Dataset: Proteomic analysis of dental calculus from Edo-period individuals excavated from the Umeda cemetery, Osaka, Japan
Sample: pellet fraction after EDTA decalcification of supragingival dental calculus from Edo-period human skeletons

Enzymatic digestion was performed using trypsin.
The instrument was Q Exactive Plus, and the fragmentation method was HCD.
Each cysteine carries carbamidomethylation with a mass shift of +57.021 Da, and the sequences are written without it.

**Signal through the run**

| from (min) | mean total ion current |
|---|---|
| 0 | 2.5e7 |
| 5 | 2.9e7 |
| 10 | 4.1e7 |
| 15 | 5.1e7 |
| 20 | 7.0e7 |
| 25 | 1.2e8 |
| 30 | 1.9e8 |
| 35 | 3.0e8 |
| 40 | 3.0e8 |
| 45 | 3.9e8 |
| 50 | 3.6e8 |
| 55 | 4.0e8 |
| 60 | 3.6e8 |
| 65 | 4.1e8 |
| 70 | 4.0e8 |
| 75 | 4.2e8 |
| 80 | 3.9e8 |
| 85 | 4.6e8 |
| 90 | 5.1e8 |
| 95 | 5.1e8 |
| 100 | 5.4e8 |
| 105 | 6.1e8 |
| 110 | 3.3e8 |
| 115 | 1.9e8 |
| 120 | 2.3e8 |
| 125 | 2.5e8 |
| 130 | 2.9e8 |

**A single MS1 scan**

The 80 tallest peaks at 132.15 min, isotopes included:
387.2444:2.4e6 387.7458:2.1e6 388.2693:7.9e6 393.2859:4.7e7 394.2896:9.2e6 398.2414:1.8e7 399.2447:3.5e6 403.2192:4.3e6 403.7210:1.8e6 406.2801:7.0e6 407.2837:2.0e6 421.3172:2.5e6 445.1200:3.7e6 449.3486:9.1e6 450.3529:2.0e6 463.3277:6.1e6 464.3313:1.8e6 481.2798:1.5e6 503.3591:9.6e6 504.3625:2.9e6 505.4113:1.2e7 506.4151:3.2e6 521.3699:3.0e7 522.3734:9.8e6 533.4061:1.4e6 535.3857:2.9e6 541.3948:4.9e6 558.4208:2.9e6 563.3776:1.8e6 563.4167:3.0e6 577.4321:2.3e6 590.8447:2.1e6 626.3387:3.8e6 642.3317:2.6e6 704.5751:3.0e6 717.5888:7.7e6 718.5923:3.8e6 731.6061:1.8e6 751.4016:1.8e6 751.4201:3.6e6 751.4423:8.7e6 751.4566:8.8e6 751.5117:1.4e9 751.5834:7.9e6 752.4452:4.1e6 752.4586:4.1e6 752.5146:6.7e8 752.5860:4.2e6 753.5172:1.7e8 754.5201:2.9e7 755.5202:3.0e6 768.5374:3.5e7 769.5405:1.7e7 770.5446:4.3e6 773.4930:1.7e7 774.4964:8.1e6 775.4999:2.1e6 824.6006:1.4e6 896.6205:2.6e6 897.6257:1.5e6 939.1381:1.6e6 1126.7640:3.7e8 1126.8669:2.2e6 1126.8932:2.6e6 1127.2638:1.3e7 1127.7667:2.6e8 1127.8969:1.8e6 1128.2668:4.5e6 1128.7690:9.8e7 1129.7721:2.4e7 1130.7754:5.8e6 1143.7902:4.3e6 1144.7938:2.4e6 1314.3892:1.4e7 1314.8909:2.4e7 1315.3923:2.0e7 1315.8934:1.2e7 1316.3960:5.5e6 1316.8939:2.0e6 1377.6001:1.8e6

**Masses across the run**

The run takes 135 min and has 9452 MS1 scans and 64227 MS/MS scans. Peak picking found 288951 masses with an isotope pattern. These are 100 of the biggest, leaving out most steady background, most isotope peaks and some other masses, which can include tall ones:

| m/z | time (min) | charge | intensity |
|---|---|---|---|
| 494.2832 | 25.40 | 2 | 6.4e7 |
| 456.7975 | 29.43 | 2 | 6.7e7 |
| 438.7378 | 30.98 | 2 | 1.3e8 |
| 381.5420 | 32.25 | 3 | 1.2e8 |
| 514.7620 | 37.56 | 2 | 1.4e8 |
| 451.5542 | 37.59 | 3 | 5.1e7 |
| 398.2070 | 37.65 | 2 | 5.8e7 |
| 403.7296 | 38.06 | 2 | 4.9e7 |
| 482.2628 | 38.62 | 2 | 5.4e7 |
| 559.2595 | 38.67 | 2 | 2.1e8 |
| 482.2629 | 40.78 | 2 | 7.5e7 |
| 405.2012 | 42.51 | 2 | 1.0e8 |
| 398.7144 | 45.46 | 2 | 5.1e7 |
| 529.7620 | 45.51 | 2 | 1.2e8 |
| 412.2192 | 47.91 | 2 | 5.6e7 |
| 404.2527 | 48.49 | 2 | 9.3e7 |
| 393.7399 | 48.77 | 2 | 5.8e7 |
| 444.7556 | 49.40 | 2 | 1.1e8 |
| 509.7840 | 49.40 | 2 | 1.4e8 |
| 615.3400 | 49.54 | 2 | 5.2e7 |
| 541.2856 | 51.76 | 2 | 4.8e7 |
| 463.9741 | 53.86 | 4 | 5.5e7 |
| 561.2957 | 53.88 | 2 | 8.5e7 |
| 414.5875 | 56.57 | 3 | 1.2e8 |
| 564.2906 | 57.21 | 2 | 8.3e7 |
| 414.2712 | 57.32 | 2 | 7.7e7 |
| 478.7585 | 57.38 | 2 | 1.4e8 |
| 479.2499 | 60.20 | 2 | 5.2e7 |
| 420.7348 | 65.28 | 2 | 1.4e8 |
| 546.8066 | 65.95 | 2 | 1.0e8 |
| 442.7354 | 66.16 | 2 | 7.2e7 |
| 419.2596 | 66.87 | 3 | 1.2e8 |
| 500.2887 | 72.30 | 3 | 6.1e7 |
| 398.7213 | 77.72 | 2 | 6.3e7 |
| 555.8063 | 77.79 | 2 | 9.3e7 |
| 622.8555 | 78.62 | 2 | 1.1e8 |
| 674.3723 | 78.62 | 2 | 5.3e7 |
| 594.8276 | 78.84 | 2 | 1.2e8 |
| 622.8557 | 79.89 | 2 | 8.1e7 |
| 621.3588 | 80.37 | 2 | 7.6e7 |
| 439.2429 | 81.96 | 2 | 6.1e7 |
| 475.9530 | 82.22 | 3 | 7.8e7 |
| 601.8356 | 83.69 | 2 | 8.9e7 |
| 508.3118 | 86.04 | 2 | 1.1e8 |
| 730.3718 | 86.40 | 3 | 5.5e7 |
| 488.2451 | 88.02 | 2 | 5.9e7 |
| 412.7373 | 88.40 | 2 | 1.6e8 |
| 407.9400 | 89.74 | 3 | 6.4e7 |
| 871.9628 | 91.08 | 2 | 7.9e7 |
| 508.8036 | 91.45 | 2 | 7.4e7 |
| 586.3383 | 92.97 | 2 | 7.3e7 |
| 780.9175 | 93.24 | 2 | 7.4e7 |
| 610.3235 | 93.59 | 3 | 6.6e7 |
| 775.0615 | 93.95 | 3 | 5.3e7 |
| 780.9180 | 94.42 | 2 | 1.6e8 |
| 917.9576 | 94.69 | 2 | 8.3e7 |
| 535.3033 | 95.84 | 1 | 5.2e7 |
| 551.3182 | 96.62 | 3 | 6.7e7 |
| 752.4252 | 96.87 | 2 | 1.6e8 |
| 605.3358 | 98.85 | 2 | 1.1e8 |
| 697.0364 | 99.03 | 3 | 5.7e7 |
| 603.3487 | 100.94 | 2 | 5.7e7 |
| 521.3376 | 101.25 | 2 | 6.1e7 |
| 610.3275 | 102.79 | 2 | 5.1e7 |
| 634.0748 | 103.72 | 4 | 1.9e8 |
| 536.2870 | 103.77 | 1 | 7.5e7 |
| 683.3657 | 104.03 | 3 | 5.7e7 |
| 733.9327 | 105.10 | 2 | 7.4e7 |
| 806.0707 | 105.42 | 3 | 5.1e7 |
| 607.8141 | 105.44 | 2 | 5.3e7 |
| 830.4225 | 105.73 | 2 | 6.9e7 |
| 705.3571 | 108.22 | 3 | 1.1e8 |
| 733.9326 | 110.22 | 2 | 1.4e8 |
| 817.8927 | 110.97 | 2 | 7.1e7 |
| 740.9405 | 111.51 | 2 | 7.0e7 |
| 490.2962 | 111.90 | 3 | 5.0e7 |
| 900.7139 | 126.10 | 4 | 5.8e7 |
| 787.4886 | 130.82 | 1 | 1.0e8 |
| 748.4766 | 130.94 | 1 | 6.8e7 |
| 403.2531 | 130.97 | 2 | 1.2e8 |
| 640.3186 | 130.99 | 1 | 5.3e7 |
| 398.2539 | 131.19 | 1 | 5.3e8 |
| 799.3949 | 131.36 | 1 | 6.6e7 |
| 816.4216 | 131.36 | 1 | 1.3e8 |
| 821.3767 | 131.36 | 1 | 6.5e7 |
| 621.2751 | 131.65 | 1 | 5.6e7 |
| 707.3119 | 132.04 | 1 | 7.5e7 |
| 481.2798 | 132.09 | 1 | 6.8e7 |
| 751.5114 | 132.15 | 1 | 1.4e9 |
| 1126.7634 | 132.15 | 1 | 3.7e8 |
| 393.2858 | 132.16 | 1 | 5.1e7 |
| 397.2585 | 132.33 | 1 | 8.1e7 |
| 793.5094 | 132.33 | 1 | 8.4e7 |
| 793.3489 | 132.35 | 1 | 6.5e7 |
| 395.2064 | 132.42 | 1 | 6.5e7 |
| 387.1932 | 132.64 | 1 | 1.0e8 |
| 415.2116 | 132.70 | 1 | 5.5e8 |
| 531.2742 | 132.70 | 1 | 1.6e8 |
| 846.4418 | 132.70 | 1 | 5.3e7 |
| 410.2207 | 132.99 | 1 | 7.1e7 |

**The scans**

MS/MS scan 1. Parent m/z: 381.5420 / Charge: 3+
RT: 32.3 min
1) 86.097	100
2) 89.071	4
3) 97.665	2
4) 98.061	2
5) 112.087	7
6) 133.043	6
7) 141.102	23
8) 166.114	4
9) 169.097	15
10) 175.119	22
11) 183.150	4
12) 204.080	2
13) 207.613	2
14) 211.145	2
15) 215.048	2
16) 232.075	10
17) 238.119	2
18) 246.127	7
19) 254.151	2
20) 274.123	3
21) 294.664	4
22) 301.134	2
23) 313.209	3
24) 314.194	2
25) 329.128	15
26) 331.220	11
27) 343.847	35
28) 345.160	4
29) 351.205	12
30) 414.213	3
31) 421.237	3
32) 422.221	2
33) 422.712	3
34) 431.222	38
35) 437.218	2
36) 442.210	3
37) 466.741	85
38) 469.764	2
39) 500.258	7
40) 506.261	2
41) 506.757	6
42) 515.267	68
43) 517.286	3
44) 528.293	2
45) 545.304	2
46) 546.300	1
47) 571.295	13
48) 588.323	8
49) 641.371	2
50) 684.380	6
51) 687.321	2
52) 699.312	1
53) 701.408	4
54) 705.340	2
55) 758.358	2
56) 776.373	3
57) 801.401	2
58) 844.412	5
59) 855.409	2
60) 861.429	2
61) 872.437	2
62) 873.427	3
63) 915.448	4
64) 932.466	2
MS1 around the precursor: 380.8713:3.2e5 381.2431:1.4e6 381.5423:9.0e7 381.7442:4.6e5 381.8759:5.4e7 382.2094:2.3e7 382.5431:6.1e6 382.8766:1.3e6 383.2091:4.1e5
What it could be:
- IPACIAGERR [confident]
Peak labels: 86.097 [imm L/I], 112.087 [imm R-17], 133.043 [imm C(cam)], 141.102 [internal PA-28], 166.114 [y(2)^2], 169.097 [internal PA], 175.119 [y(1)], 183.150 [a(2)], 204.080 [internal AC-28], 211.145 [b(2)], 232.075 [internal AC], 246.127 [internal CI-28], 274.123 [internal CI], 294.664 [y(5)^2], 313.209 [y(2)-18], 314.194 [y(2)-17], 329.128 [internal PAC], 331.220 [y(2)], 343.847 [y(9)^3], 345.160 [internal ACI], 351.205 [y(6)^2], 414.213 [internal AGER], 422.221 [y(7)-18^2], 422.712 [y(7)-17^2], 431.222 [y(7)^2], 442.210 [b(4)], 466.741 [y(8)^2], 500.258 [y(4)-17], 506.261 [y(9)-18^2], 506.757 [y(9)-17^2], 515.267 [y(9)^2], 517.286 [y(4)], 571.295 [y(5)-17], 588.323 [y(5)], 684.380 [y(6)-17], 701.408 [y(6)], 844.412 [y(7)-17], 861.429 [y(7)], 915.448 [y(8)-17], 932.466 [y(8)]

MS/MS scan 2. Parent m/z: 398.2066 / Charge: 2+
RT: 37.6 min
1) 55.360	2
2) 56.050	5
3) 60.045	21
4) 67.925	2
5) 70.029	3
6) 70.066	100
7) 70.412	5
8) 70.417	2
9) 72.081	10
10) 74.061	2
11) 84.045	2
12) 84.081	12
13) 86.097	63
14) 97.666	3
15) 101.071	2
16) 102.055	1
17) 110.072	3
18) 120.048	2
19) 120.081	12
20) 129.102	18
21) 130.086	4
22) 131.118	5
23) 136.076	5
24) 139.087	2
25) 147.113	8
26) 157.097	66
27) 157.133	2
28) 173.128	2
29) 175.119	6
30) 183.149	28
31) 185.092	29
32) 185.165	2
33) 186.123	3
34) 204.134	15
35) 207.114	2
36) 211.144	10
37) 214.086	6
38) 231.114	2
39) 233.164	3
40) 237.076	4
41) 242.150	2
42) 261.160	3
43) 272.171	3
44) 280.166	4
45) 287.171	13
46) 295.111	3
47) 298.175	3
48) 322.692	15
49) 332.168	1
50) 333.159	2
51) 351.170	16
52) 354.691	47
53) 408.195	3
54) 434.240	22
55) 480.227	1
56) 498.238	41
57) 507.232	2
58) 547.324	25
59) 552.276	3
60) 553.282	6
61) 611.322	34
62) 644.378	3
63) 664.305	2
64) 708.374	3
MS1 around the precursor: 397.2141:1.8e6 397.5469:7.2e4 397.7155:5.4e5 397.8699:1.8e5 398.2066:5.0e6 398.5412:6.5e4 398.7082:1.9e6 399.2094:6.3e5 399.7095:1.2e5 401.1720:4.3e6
What it could be:
- SPLFM(ox)GK [confident]
Peak labels: 60.045 [a(1)], 70.066 [imm P], 84.081 [imm K-17], 86.097 [imm L/I], 120.081 [imm F], 129.102 [y(1)-18], 130.086 [y(1)-17], 147.113 [y(1)], 157.097 [a(2)], 183.149 [internal PL-28], 185.092 [b(2)], 186.123 [y(2)-18], 204.134 [y(2)], 211.144 [internal PL], 233.164 [internal LF-28], 261.160 [internal LF], 280.166 [b(3)-18], 287.171 [y(3)-64], 295.111 [internal FM(ox)], 298.175 [b(3)], 322.692 [y(6)-64^2], 333.159 [y(3)-18], 351.170 [y(3)], 354.691 [y(6)^2], 408.195 [internal LFM(ox)], 434.240 [y(4)-64], 480.227 [y(4)-18], 498.238 [y(4)], 547.324 [y(5)-64], 611.322 [y(5)], 644.378 [y(6)-64], 708.374 [y(6)]

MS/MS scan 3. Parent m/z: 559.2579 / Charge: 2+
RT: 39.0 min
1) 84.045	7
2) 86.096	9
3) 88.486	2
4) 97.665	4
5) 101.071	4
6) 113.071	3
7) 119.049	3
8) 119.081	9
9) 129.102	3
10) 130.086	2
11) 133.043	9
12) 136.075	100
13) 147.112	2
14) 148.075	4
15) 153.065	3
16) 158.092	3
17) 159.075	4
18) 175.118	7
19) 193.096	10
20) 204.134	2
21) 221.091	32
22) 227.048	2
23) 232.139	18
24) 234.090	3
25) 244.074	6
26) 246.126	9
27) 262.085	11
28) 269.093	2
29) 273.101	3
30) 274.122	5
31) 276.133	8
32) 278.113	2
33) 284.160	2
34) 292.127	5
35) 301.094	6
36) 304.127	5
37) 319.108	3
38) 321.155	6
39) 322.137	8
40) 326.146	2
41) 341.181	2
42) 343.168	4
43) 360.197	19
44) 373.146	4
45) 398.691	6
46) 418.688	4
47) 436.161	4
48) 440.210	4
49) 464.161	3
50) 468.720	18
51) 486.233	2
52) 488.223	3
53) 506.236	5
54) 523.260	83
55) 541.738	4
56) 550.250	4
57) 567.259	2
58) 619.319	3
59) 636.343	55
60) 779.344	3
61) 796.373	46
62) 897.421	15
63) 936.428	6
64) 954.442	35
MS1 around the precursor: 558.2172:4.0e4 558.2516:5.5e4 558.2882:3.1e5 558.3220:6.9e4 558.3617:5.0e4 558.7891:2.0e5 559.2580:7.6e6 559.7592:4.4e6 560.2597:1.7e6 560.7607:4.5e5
What it could be:
- YGTCIYQGR [confident]
Peak labels: 84.045 [imm Q-17], 86.096 [imm L/I], 101.071 [imm Q], 133.043 [imm C(cam)], 136.075 [imm Y], 158.092 [y(1)-17], 159.075 [internal GT], 175.118 [y(1)], 193.096 [a(2)], 221.091 [b(2)], 232.139 [y(2)], 234.090 [internal TC-28], 244.074 [internal TC-18], 246.126 [internal CI-28], 262.085 [internal TC], 274.122 [internal CI], 292.127 [internal YQ], 301.094 [internal GTC-18], 304.127 [b(3)-18], 319.108 [internal GTC], 322.137 [b(3)], 343.168 [y(3)-17], 360.197 [y(3)], 398.691 [y(6)^2], 440.210 [y(7)-18^2], 464.161 [b(4)-18], 468.720 [y(8)-18^2], 506.236 [y(4)-17], 523.260 [y(4)], 550.250 [p-18^2], 619.319 [y(5)-17], 636.343 [y(5)], 779.344 [y(6)-17], 796.373 [y(6)], 897.421 [y(7)], 936.428 [y(8)-18], 954.442 [y(8)]

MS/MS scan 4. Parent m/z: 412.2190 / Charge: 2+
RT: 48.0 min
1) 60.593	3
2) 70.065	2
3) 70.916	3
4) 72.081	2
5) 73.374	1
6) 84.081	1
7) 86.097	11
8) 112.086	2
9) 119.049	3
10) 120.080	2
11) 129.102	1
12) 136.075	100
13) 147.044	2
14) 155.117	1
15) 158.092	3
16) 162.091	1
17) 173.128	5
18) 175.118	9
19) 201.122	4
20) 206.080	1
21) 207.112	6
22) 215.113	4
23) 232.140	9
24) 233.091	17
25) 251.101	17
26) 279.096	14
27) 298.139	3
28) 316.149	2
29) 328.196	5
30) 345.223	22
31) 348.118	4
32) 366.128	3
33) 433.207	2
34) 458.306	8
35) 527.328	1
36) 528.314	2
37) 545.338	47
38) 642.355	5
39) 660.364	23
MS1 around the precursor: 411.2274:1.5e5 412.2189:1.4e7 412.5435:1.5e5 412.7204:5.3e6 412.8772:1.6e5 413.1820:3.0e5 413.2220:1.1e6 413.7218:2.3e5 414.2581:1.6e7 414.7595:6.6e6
What it could be:
- YDSILGR [confident]
Peak labels: 86.097 [imm L/I], 112.086 [imm R-17], 136.075 [imm Y], 158.092 [y(1)-17], 173.128 [internal SI-28], 175.118 [y(1)], 201.122 [internal SI], 215.113 [y(2)-17], 232.140 [y(2)], 251.101 [a(2)], 279.096 [b(2)], 298.139 [internal DSI-18], 316.149 [internal DSI], 328.196 [y(3)-17], 345.223 [y(3)], 348.118 [b(3)-18], 366.128 [b(3)], 458.306 [y(4)], 527.328 [y(5)-18], 528.314 [y(5)-17], 545.338 [y(5)], 642.355 [y(6)-18], 660.364 [y(6)]

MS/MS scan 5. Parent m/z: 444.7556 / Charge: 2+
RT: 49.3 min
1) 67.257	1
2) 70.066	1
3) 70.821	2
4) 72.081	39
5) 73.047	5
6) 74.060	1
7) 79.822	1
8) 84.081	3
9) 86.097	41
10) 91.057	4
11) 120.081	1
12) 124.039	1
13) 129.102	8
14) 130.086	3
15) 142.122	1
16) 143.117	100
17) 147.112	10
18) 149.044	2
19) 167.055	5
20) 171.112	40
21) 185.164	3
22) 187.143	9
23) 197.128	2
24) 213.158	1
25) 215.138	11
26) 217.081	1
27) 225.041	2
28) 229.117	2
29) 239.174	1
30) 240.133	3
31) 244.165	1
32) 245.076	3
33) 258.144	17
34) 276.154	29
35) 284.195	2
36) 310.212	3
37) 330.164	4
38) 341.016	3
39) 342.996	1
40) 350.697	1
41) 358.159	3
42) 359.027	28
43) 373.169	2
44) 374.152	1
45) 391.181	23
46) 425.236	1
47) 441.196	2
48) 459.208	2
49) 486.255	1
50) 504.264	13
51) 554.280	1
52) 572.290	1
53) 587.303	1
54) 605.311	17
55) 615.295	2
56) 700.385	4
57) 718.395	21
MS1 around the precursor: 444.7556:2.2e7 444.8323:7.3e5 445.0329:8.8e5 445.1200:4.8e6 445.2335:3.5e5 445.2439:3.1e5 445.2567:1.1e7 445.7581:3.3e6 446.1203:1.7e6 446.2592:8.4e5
What it could be:
- AVLTIDEK [confident]
Peak labels: 72.081 [imm V], 74.060 [imm T], 84.081 [imm K-17], 86.097 [imm L/I], 129.102 [y(1)-18], 130.086 [y(1)-17], 143.117 [a(2)], 147.112 [y(1)], 171.112 [b(2)], 185.164 [internal VL-28], 187.143 [internal LT-28], 197.128 [internal LT-18], 213.158 [internal VL], 215.138 [internal LT], 217.081 [internal DE-28], 229.117 [internal ID], 245.076 [internal DE], 258.144 [y(2)-18], 276.154 [y(2)], 284.195 [b(3)], 330.164 [internal TID], 350.697 [y(6)-18^2], 358.159 [internal IDE], 373.169 [y(3)-18], 374.152 [y(3)-17], 391.181 [y(3)], 459.208 [internal TIDE], 486.255 [y(4)-18], 504.264 [y(4)], 587.303 [y(5)-18], 605.311 [y(5)], 700.385 [y(6)-18], 718.395 [y(6)]

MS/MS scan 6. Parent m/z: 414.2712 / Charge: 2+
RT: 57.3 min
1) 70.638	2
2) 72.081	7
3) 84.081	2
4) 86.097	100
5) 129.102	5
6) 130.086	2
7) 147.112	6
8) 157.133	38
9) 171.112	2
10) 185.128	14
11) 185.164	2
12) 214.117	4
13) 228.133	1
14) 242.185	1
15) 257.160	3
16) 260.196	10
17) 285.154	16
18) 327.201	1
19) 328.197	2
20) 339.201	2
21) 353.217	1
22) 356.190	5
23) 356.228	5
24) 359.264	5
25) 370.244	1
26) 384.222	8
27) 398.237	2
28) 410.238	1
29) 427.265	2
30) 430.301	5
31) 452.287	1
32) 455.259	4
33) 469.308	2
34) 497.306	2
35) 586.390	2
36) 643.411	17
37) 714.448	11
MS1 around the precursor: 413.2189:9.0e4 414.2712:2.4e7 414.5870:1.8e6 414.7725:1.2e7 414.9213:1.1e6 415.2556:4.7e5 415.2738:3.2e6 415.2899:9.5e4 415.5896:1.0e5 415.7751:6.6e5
What it could be:
- LAGGVAVLK [leaning]
- LAGGVAVIK [doubtful]
Peak labels, taking the likeliest candidate: 72.081 [imm V], 84.081 [imm K-17], 86.097 [imm L/I], 129.102 [y(1)-18], 130.086 [y(1)-17], 147.112 [y(1)], 157.133 [a(2)], 171.112 [internal VA], 185.128 [b(2)], 214.117 [internal GGV], 228.133 [internal GVA], 242.185 [y(2)-18], 260.196 [y(2)], 285.154 [internal AGGV], 327.201 [internal GVAV], 359.264 [y(3)], 370.244 [a(5)], 398.237 [b(5)], 430.301 [y(4)], 586.390 [y(6)], 643.411 [y(7)], 714.448 [y(8)]

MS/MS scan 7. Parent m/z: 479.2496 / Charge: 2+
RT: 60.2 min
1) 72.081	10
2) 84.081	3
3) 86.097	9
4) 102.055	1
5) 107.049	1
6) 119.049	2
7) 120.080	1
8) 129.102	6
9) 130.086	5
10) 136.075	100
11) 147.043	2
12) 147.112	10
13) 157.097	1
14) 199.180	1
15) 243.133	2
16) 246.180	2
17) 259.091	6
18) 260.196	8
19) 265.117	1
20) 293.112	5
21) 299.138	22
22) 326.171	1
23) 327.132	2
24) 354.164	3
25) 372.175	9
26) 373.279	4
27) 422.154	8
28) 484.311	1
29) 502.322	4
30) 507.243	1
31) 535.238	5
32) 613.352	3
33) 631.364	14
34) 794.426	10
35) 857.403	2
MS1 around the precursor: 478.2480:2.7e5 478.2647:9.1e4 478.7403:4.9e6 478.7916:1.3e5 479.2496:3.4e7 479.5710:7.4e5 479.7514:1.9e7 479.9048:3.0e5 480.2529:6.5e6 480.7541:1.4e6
What it could be:
- YYEELLK [confident]
Peak labels: 84.081 [imm K-17], 86.097 [imm L/I], 102.055 [imm E], 129.102 [y(1)-18], 130.086 [y(1)-17], 136.075 [imm Y], 147.112 [y(1)], 243.133 [internal EL], 259.091 [internal EE], 260.196 [y(2)], 265.117 [internal YE-28], 293.112 [internal YE], 299.138 [a(2)], 327.132 [b(2)], 354.164 [internal EEL-18], 372.175 [internal EEL], 373.279 [y(3)], 422.154 [internal YEE], 484.311 [y(4)-18], 502.322 [y(4)], 535.238 [internal YEEL], 613.352 [y(5)-18], 631.364 [y(5)], 794.426 [y(6)]

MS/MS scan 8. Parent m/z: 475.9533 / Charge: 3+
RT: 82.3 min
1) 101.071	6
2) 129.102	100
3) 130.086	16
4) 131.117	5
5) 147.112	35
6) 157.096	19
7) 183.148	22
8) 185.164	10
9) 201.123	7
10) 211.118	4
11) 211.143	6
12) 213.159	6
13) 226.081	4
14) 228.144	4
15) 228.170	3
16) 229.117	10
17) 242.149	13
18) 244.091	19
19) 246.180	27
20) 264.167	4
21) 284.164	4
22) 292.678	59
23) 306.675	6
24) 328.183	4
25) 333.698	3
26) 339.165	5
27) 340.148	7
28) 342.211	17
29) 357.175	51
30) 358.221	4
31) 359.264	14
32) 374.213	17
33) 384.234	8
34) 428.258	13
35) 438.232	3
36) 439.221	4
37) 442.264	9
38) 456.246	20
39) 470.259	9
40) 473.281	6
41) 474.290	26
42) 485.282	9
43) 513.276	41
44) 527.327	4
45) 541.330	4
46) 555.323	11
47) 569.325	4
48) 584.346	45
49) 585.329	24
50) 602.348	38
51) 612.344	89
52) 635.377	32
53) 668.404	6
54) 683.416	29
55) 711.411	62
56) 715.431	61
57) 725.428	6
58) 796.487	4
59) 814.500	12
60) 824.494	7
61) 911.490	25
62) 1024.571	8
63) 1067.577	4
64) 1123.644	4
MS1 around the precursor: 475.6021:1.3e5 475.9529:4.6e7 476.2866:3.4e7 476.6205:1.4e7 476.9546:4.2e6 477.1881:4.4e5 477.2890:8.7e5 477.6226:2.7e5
What it could be:
- GVAREVVLQDIVK [confident]
Peak labels: 101.071 [imm Q], 129.102 [a(2)], 130.086 [y(1)-17], 147.112 [y(1)], 157.096 [b(2)], 185.164 [internal VL-28], 201.123 [internal EV-28], 213.159 [internal VL], 228.144 [internal AR], 228.170 [y(2)-18], 229.117 [internal EV], 242.149 [internal LQ], 244.091 [internal QD], 246.180 [y(2)], 306.675 [b(6)^2], 328.183 [internal EVV], 357.175 [internal LQD], 358.221 [y(6)^2], 359.264 [y(3)], 384.234 [b(4)], 456.246 [internal VLQD], 470.259 [internal LQDI], 474.290 [y(4)], 485.282 [a(5)], 513.276 [b(5)], 584.346 [a(6)], 602.348 [y(5)], 612.344 [b(6)], 635.377 [y(11)^2], 683.416 [a(7)], 711.411 [b(7)], 715.431 [y(6)], 796.487 [y(7)-18], 814.500 [y(7)], 824.494 [b(8)], 1067.577 [b(10)]

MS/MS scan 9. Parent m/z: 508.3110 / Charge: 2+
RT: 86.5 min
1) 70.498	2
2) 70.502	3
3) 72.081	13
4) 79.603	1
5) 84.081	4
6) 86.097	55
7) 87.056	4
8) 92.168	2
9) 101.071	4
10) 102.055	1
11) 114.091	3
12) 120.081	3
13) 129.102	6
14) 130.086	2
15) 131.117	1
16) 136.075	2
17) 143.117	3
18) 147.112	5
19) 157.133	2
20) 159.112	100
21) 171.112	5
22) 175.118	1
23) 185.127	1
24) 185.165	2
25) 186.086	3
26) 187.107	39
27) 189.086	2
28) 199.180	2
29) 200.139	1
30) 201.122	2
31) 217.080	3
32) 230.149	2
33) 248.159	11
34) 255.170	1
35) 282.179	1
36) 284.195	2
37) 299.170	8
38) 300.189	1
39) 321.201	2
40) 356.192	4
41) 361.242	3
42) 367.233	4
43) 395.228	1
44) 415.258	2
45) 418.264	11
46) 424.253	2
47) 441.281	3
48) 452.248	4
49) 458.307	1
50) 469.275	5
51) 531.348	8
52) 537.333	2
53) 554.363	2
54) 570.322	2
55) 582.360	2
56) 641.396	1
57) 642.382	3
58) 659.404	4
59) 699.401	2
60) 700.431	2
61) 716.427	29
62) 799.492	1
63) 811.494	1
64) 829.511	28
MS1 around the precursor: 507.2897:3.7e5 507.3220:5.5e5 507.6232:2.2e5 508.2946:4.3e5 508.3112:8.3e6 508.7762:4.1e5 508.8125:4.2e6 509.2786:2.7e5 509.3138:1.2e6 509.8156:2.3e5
What it could be:
- SVLGQLGITK [confident]
Peak labels: 72.081 [imm V], 84.081 [imm K-17], 86.097 [imm L/I], 101.071 [imm Q], 129.102 [y(1)-18], 130.086 [y(1)-17], 143.117 [internal LG-28], 147.112 [y(1)], 159.112 [a(2)], 171.112 [internal LG], 186.086 [internal GQ], 187.107 [b(2)], 230.149 [y(2)-18], 248.159 [y(2)], 282.179 [b(3)-18], 284.195 [internal LGI], 299.170 [internal LGQ], 300.189 [b(3)], 321.201 [y(6)-18^2], 356.192 [internal GQLG], 361.242 [y(3)], 415.258 [y(8)^2], 418.264 [y(4)], 531.348 [y(5)], 641.396 [y(6)-18], 642.382 [y(6)-17], 659.404 [y(6)], 699.401 [y(7)-17], 716.427 [y(7)], 811.494 [y(8)-18], 829.511 [y(8)]

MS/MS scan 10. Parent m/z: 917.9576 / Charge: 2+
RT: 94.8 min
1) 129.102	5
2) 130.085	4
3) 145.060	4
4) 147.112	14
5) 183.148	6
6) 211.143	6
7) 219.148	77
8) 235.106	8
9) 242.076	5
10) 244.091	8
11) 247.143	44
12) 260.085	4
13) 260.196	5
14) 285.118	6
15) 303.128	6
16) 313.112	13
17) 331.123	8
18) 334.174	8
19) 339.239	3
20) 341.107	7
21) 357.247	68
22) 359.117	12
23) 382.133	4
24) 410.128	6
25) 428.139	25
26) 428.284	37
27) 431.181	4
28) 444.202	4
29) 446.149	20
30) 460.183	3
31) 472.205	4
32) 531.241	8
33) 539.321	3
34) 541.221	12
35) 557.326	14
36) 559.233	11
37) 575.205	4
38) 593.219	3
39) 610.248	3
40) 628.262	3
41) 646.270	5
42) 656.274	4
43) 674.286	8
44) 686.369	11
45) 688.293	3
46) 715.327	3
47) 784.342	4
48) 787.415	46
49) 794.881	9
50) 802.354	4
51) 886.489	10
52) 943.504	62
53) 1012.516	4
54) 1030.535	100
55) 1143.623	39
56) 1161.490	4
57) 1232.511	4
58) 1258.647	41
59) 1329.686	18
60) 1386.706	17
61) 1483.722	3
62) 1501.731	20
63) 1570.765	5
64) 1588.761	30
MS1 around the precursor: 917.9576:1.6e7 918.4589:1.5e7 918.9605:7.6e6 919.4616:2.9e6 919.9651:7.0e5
What it could be:
- VFSN(deam)GADLSGVTEEAPLK [confident]
Peak labels: 129.102 [y(1)-18], 130.085 [y(1)-17], 145.060 [internal SG], 147.112 [y(1)], 183.148 [internal PL-28], 211.143 [internal PL], 219.148 [a(2)], 235.106 [internal FS], 242.076 [internal SN(deam)G-18], 244.091 [internal N(deam)GA], 247.143 [b(2)], 260.085 [internal SN(deam)G], 260.196 [y(2)], 331.123 [internal SN(deam)GA], 334.174 [b(3)], 339.239 [y(3)-18], 357.247 [y(3)], 359.117 [internal N(deam)GAD], 428.284 [y(4)], 539.321 [y(5)-18], 557.326 [y(5)], 686.369 [y(6)], 787.415 [y(7)], 794.881 [y(16)^2], 886.489 [y(8)], 943.504 [y(9)], 1012.516 [y(10)-18], 1030.535 [y(10)], 1143.623 [y(11)], 1258.647 [y(12)], 1329.686 [y(13)], 1386.706 [y(14)], 1483.722 [y(15)-18], 1501.731 [y(15)], 1570.765 [y(16)-18], 1588.761 [y(16)]

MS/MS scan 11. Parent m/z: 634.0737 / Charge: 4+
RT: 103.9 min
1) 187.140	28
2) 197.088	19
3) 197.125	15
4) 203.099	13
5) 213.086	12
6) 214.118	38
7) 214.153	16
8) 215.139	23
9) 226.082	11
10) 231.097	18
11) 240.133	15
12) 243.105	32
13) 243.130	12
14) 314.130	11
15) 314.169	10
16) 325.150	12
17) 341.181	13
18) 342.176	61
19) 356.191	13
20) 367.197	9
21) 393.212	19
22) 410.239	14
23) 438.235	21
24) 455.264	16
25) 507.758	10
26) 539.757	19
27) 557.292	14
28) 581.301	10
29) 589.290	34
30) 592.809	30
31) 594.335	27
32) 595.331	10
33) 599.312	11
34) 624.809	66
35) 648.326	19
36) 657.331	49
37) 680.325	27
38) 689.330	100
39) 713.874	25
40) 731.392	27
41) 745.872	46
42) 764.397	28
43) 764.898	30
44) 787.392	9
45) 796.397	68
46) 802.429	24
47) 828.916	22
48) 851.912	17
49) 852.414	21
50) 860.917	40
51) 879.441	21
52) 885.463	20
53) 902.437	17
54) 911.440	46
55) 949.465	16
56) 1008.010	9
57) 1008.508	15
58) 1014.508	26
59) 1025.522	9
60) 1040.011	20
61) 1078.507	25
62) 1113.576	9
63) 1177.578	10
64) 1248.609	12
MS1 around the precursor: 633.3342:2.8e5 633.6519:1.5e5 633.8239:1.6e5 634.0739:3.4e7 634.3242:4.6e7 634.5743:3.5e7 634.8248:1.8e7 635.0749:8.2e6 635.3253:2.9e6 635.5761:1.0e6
What it could be:
- VNQIGSLTETLEAVEM(ox)AHRAGYK [confident]
Peak labels: 213.086 [internal TE-18], 214.118 [b(2)], 215.139 [internal LT], 231.097 [internal TE], 314.169 [internal LEA], 325.150 [b(3)-17], 342.176 [b(3)], 356.191 [internal NQI], 367.197 [y(3)], 438.235 [y(4)], 455.264 [b(4)], 507.758 [y(9)-64^2], 539.757 [y(9)^2], 557.292 [y(10)-64^2], 581.301 [b(6)-18], 589.290 [y(10)^2], 592.809 [y(11)-64^2], 594.335 [y(5)], 599.312 [b(6)], 624.809 [y(11)^2], 657.331 [y(12)-64^2], 680.325 [y(12)-18^2], 689.330 [y(12)^2], 713.874 [y(13)-64^2], 731.392 [y(6)], 745.872 [y(13)^2], 764.397 [y(14)-64^2], 764.898 [y(14)-64^2 M+1], 787.392 [y(14)-18^2], 796.397 [y(14)^2], 802.429 [y(7)], 828.916 [y(15)-64^2], 851.912 [y(15)-18^2], 852.414 [y(15)-18^2 M+1], 860.917 [y(15)^2], 879.441 [y(16)-64^2], 885.463 [y(8)-64], 902.437 [y(16)-18^2], 911.440 [y(16)^2], 949.465 [y(8)], 1008.010 [y(19)-64^2], 1008.508 [y(19)-64^2 M+1], 1014.508 [y(9)-64], 1025.522 [b(10)-18], 1040.011 [y(19)^2], 1078.507 [y(9)], 1113.576 [y(10)-64], 1177.578 [y(10)], 1248.609 [y(11)]

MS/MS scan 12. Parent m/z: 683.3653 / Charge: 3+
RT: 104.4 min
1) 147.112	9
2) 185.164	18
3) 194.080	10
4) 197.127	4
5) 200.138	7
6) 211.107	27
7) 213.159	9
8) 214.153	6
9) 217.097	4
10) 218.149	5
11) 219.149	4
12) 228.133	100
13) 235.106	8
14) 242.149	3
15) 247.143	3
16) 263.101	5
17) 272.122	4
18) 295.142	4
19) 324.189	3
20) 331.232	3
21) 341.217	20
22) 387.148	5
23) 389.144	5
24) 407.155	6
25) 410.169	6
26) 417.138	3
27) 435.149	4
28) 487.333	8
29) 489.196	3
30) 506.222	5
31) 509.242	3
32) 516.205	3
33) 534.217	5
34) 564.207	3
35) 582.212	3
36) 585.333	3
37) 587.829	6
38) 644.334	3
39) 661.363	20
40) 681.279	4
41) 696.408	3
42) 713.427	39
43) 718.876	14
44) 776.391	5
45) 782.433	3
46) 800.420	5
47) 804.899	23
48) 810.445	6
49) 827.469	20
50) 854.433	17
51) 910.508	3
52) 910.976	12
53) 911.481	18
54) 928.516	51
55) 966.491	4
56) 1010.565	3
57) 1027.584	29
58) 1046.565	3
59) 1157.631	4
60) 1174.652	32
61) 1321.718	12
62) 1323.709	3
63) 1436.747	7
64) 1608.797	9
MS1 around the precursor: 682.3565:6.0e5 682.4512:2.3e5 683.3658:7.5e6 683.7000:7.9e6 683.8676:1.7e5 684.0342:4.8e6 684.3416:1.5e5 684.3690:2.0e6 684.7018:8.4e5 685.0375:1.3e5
What it could be:
- VQIVGDDFFVTNPERLAK [tentative]
- VQLVGDDFFVTNPERLAK [tentative]
Peak labels, taking the likeliest candidate: 147.112 [y(1)], 185.164 [internal IV-28], 200.138 [a(2)], 211.107 [b(2)-17], 213.159 [internal IV], 214.153 [internal QI-28], 218.149 [y(2)], 219.149 [internal FV-28], 228.133 [b(2)], 235.106 [internal DF-28], 242.149 [internal QI], 247.143 [internal FV], 263.101 [internal DF], 272.122 [internal VGD], 295.142 [internal FF], 324.189 [b(3)-17], 331.232 [y(3)], 341.217 [b(3)], 387.148 [internal VGDD], 410.169 [internal DFF], 435.149 [internal GDDF], 487.333 [y(4)], 587.829 [y(10)^2], 661.363 [y(11)^2], 713.427 [y(6)], 718.876 [y(12)^2], 776.391 [y(13)^2], 804.899 [y(14)^2], 810.445 [y(7)-17], 827.469 [y(7)], 854.433 [y(15)^2], 910.508 [y(8)-18], 910.976 [y(16)^2], 911.481 [y(16)^2 M+1], 928.516 [y(8)], 966.491 [y(17)-17^2], 1010.565 [y(9)-17], 1027.584 [y(9)], 1157.631 [y(10)-17], 1174.652 [y(10)], 1321.718 [y(11)], 1436.747 [y(12)], 1608.797 [y(14)]

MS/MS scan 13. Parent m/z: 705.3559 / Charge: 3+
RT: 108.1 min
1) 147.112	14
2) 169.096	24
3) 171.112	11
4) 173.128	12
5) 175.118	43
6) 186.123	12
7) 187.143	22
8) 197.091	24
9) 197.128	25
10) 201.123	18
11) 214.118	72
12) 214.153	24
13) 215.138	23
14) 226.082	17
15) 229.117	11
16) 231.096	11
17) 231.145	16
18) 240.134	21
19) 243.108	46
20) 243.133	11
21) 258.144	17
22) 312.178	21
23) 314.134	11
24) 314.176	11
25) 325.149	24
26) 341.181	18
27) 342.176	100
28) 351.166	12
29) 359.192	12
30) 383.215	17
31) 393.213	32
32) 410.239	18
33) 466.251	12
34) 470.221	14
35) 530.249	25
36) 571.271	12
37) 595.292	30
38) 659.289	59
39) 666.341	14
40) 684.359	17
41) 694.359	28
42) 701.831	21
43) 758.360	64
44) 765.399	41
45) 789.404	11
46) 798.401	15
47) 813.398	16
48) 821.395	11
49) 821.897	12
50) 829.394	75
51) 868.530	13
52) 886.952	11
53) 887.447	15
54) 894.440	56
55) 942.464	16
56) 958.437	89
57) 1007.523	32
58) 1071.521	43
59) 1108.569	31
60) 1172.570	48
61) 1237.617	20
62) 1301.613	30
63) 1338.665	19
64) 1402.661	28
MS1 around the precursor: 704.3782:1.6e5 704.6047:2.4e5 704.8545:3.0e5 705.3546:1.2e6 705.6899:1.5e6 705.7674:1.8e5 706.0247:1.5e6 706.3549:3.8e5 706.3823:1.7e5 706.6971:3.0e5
Against scan 11, this peptide measures about 419.22 Da lighter. Shared peaks include scan 11's b(2) and b(3). Shifted by that mass: that scan's y(5) to 175.118 (y(1) here), y(6) to 312.178 (y(2) here), y(7) to 383.215 (y(3) here), y(8) to 530.249 (y(4) here), y(9) to 659.289 (y(5) here).
What it could be:
- VNQIGSLTETLEAVEM(ox)AHR [confident]
Peak labels: 171.112 [internal IG], 173.128 [internal SL-28], 175.118 [y(1)], 186.123 [a(2)], 187.143 [internal LT-28], 197.091 [b(2)-17], 197.128 [internal LT-18], 201.123 [internal SL], 214.118 [b(2)], 215.138 [internal LT], 229.117 [internal VE], 231.096 [internal TE], 240.134 [internal IGS-18], 243.108 [internal NQ], 243.133 [internal LE], 258.144 [internal IGS], 312.178 [y(2)], 325.149 [b(3)-17], 342.176 [b(3)], 359.192 [internal GSLT], 383.215 [y(3)], 466.251 [y(4)-64], 530.249 [y(4)], 595.292 [y(5)-64], 659.289 [y(5)], 694.359 [y(6)-64], 701.831 [y(12)^2], 758.360 [y(6)], 765.399 [y(7)-64], 821.395 [y(15)-18^2], 821.897 [y(15)-18^2 M+1], 829.394 [y(7)], 886.952 [y(16)^2], 887.447 [y(16)^2 M+1], 894.440 [y(8)-64], 942.464 [y(17)-17^2], 958.437 [y(8)], 1007.523 [y(9)-64], 1071.521 [y(9)], 1108.569 [y(10)-64], 1172.570 [y(10)], 1237.617 [y(11)-64], 1301.613 [y(11)], 1338.665 [y(12)-64], 1402.661 [y(12)]

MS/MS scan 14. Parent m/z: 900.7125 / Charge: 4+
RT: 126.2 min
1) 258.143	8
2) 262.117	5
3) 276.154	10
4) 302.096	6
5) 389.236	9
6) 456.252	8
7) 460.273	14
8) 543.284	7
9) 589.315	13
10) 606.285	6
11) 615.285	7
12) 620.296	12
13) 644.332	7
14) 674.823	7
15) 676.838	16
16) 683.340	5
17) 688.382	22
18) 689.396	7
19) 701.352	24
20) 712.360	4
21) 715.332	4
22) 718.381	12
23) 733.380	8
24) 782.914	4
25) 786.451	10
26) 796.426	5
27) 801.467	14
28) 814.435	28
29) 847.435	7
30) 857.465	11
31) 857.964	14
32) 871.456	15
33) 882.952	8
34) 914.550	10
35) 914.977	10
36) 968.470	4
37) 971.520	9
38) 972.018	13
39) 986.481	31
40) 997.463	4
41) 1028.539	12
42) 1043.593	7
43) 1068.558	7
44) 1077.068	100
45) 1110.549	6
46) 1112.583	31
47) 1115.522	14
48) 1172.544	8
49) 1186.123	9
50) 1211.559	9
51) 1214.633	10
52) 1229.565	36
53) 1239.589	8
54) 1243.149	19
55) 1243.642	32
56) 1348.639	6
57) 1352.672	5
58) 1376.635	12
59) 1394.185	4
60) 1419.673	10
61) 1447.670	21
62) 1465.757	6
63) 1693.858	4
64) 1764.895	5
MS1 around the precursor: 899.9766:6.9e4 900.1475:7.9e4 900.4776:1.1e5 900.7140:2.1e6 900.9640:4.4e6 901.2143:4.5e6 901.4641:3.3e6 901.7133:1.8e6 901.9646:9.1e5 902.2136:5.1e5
What it could be:
- ERGLSTGLGDEGGFAPNLDSNREALELIVEAIEK [confident]
Peak labels: 258.143 [y(2)-18], 262.117 [internal GGF], 276.154 [y(2)], 302.096 [internal GDE], 389.236 [y(3)], 456.252 [b(4)], 460.273 [y(4)], 543.284 [b(5)], 589.315 [y(5)], 606.285 [b(13)-18^2], 615.285 [b(13)^2], 644.332 [b(6)], 683.340 [b(7)-18], 688.382 [y(6)], 701.352 [b(7)], 715.332 [b(15)-18^2], 718.381 [y(19)^3], 796.426 [b(8)-18], 801.467 [y(7)], 814.435 [b(8)], 857.465 [y(15)^2], 857.964 [y(15)^2 M+1], 871.456 [b(9)], 914.550 [y(8)], 914.977 [y(16)^2], 968.470 [b(10)-18], 971.520 [y(17)^2], 972.018 [y(17)^2 M+1], 986.481 [b(10)], 1028.539 [y(18)^2], 1043.593 [y(9)], 1068.558 [y(19)-17^2], 1077.068 [y(19)^2], 1112.583 [y(20)^2], 1115.522 [b(11)], 1172.544 [b(12)], 1186.123 [y(21)^2], 1211.559 [b(13)-18], 1214.633 [y(22)^2], 1229.565 [b(13)], 1243.149 [y(23)^2], 1243.642 [y(23)^2 M+1], 1348.639 [a(14)], 1376.635 [b(14)], 1419.673 [a(15)], 1447.670 [b(15)]

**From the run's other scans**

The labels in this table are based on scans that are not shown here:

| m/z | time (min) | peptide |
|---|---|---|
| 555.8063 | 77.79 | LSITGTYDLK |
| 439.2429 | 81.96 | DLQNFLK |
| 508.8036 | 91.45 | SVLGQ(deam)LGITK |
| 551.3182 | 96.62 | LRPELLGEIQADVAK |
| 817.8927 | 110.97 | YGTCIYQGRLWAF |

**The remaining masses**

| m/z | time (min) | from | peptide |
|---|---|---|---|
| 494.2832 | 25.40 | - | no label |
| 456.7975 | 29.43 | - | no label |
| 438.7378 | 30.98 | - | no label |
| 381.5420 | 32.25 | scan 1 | IPACIAGERR |
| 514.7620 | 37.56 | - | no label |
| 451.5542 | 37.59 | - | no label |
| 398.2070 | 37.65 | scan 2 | SPLFM(ox)GK |
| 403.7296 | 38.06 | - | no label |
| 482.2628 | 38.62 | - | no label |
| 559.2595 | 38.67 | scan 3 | YGTCIYQGR |
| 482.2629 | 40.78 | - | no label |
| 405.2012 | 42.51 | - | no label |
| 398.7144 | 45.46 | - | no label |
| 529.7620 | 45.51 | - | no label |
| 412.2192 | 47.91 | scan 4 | YDSILGR |
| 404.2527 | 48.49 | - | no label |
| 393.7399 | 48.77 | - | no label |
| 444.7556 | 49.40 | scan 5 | AVLTIDEK |
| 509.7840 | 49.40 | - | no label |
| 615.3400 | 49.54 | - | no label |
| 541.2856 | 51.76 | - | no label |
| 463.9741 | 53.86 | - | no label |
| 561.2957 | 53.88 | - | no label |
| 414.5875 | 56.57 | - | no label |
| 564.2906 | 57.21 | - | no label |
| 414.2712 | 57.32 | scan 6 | LAGGVAVLK (I or L uncertain) |
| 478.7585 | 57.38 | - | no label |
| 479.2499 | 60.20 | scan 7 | YYEELLK |
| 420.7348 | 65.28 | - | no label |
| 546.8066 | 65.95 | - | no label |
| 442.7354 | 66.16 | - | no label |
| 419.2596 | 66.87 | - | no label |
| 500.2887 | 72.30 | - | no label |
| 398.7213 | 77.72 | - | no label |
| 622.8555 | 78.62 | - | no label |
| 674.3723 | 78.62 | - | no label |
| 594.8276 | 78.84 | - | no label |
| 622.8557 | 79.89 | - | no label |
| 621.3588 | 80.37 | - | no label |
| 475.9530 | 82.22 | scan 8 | GVAREVVLQDIVK |
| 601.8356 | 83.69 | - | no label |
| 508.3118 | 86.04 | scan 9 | SVLGQLGITK |
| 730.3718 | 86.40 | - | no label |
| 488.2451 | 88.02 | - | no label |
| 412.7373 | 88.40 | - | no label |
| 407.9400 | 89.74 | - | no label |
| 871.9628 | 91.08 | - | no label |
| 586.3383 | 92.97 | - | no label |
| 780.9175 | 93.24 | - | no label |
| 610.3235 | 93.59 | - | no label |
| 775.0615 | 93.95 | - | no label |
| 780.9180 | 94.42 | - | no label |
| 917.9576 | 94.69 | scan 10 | VFSN(deam)GADLSGVTEEAPLK |
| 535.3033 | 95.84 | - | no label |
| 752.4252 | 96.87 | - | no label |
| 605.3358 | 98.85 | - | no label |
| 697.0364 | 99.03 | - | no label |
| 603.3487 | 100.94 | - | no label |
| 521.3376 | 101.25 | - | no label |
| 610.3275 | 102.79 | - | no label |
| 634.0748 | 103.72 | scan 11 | VNQIGSLTETLEAVEM(ox)AHRAGYK |
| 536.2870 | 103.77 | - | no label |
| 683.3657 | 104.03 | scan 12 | VQIVGDDFFVTNPERLAK (I or L uncertain) |
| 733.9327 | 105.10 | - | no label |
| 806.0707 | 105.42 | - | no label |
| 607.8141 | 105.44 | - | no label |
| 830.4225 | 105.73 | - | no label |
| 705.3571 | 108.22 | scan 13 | VNQIGSLTETLEAVEM(ox)AHR |
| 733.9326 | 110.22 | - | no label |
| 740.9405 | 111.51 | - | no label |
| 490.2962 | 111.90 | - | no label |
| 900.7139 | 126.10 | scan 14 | ERGLSTGLGDEGGFAPNLDSNREALELIVEAIEK |
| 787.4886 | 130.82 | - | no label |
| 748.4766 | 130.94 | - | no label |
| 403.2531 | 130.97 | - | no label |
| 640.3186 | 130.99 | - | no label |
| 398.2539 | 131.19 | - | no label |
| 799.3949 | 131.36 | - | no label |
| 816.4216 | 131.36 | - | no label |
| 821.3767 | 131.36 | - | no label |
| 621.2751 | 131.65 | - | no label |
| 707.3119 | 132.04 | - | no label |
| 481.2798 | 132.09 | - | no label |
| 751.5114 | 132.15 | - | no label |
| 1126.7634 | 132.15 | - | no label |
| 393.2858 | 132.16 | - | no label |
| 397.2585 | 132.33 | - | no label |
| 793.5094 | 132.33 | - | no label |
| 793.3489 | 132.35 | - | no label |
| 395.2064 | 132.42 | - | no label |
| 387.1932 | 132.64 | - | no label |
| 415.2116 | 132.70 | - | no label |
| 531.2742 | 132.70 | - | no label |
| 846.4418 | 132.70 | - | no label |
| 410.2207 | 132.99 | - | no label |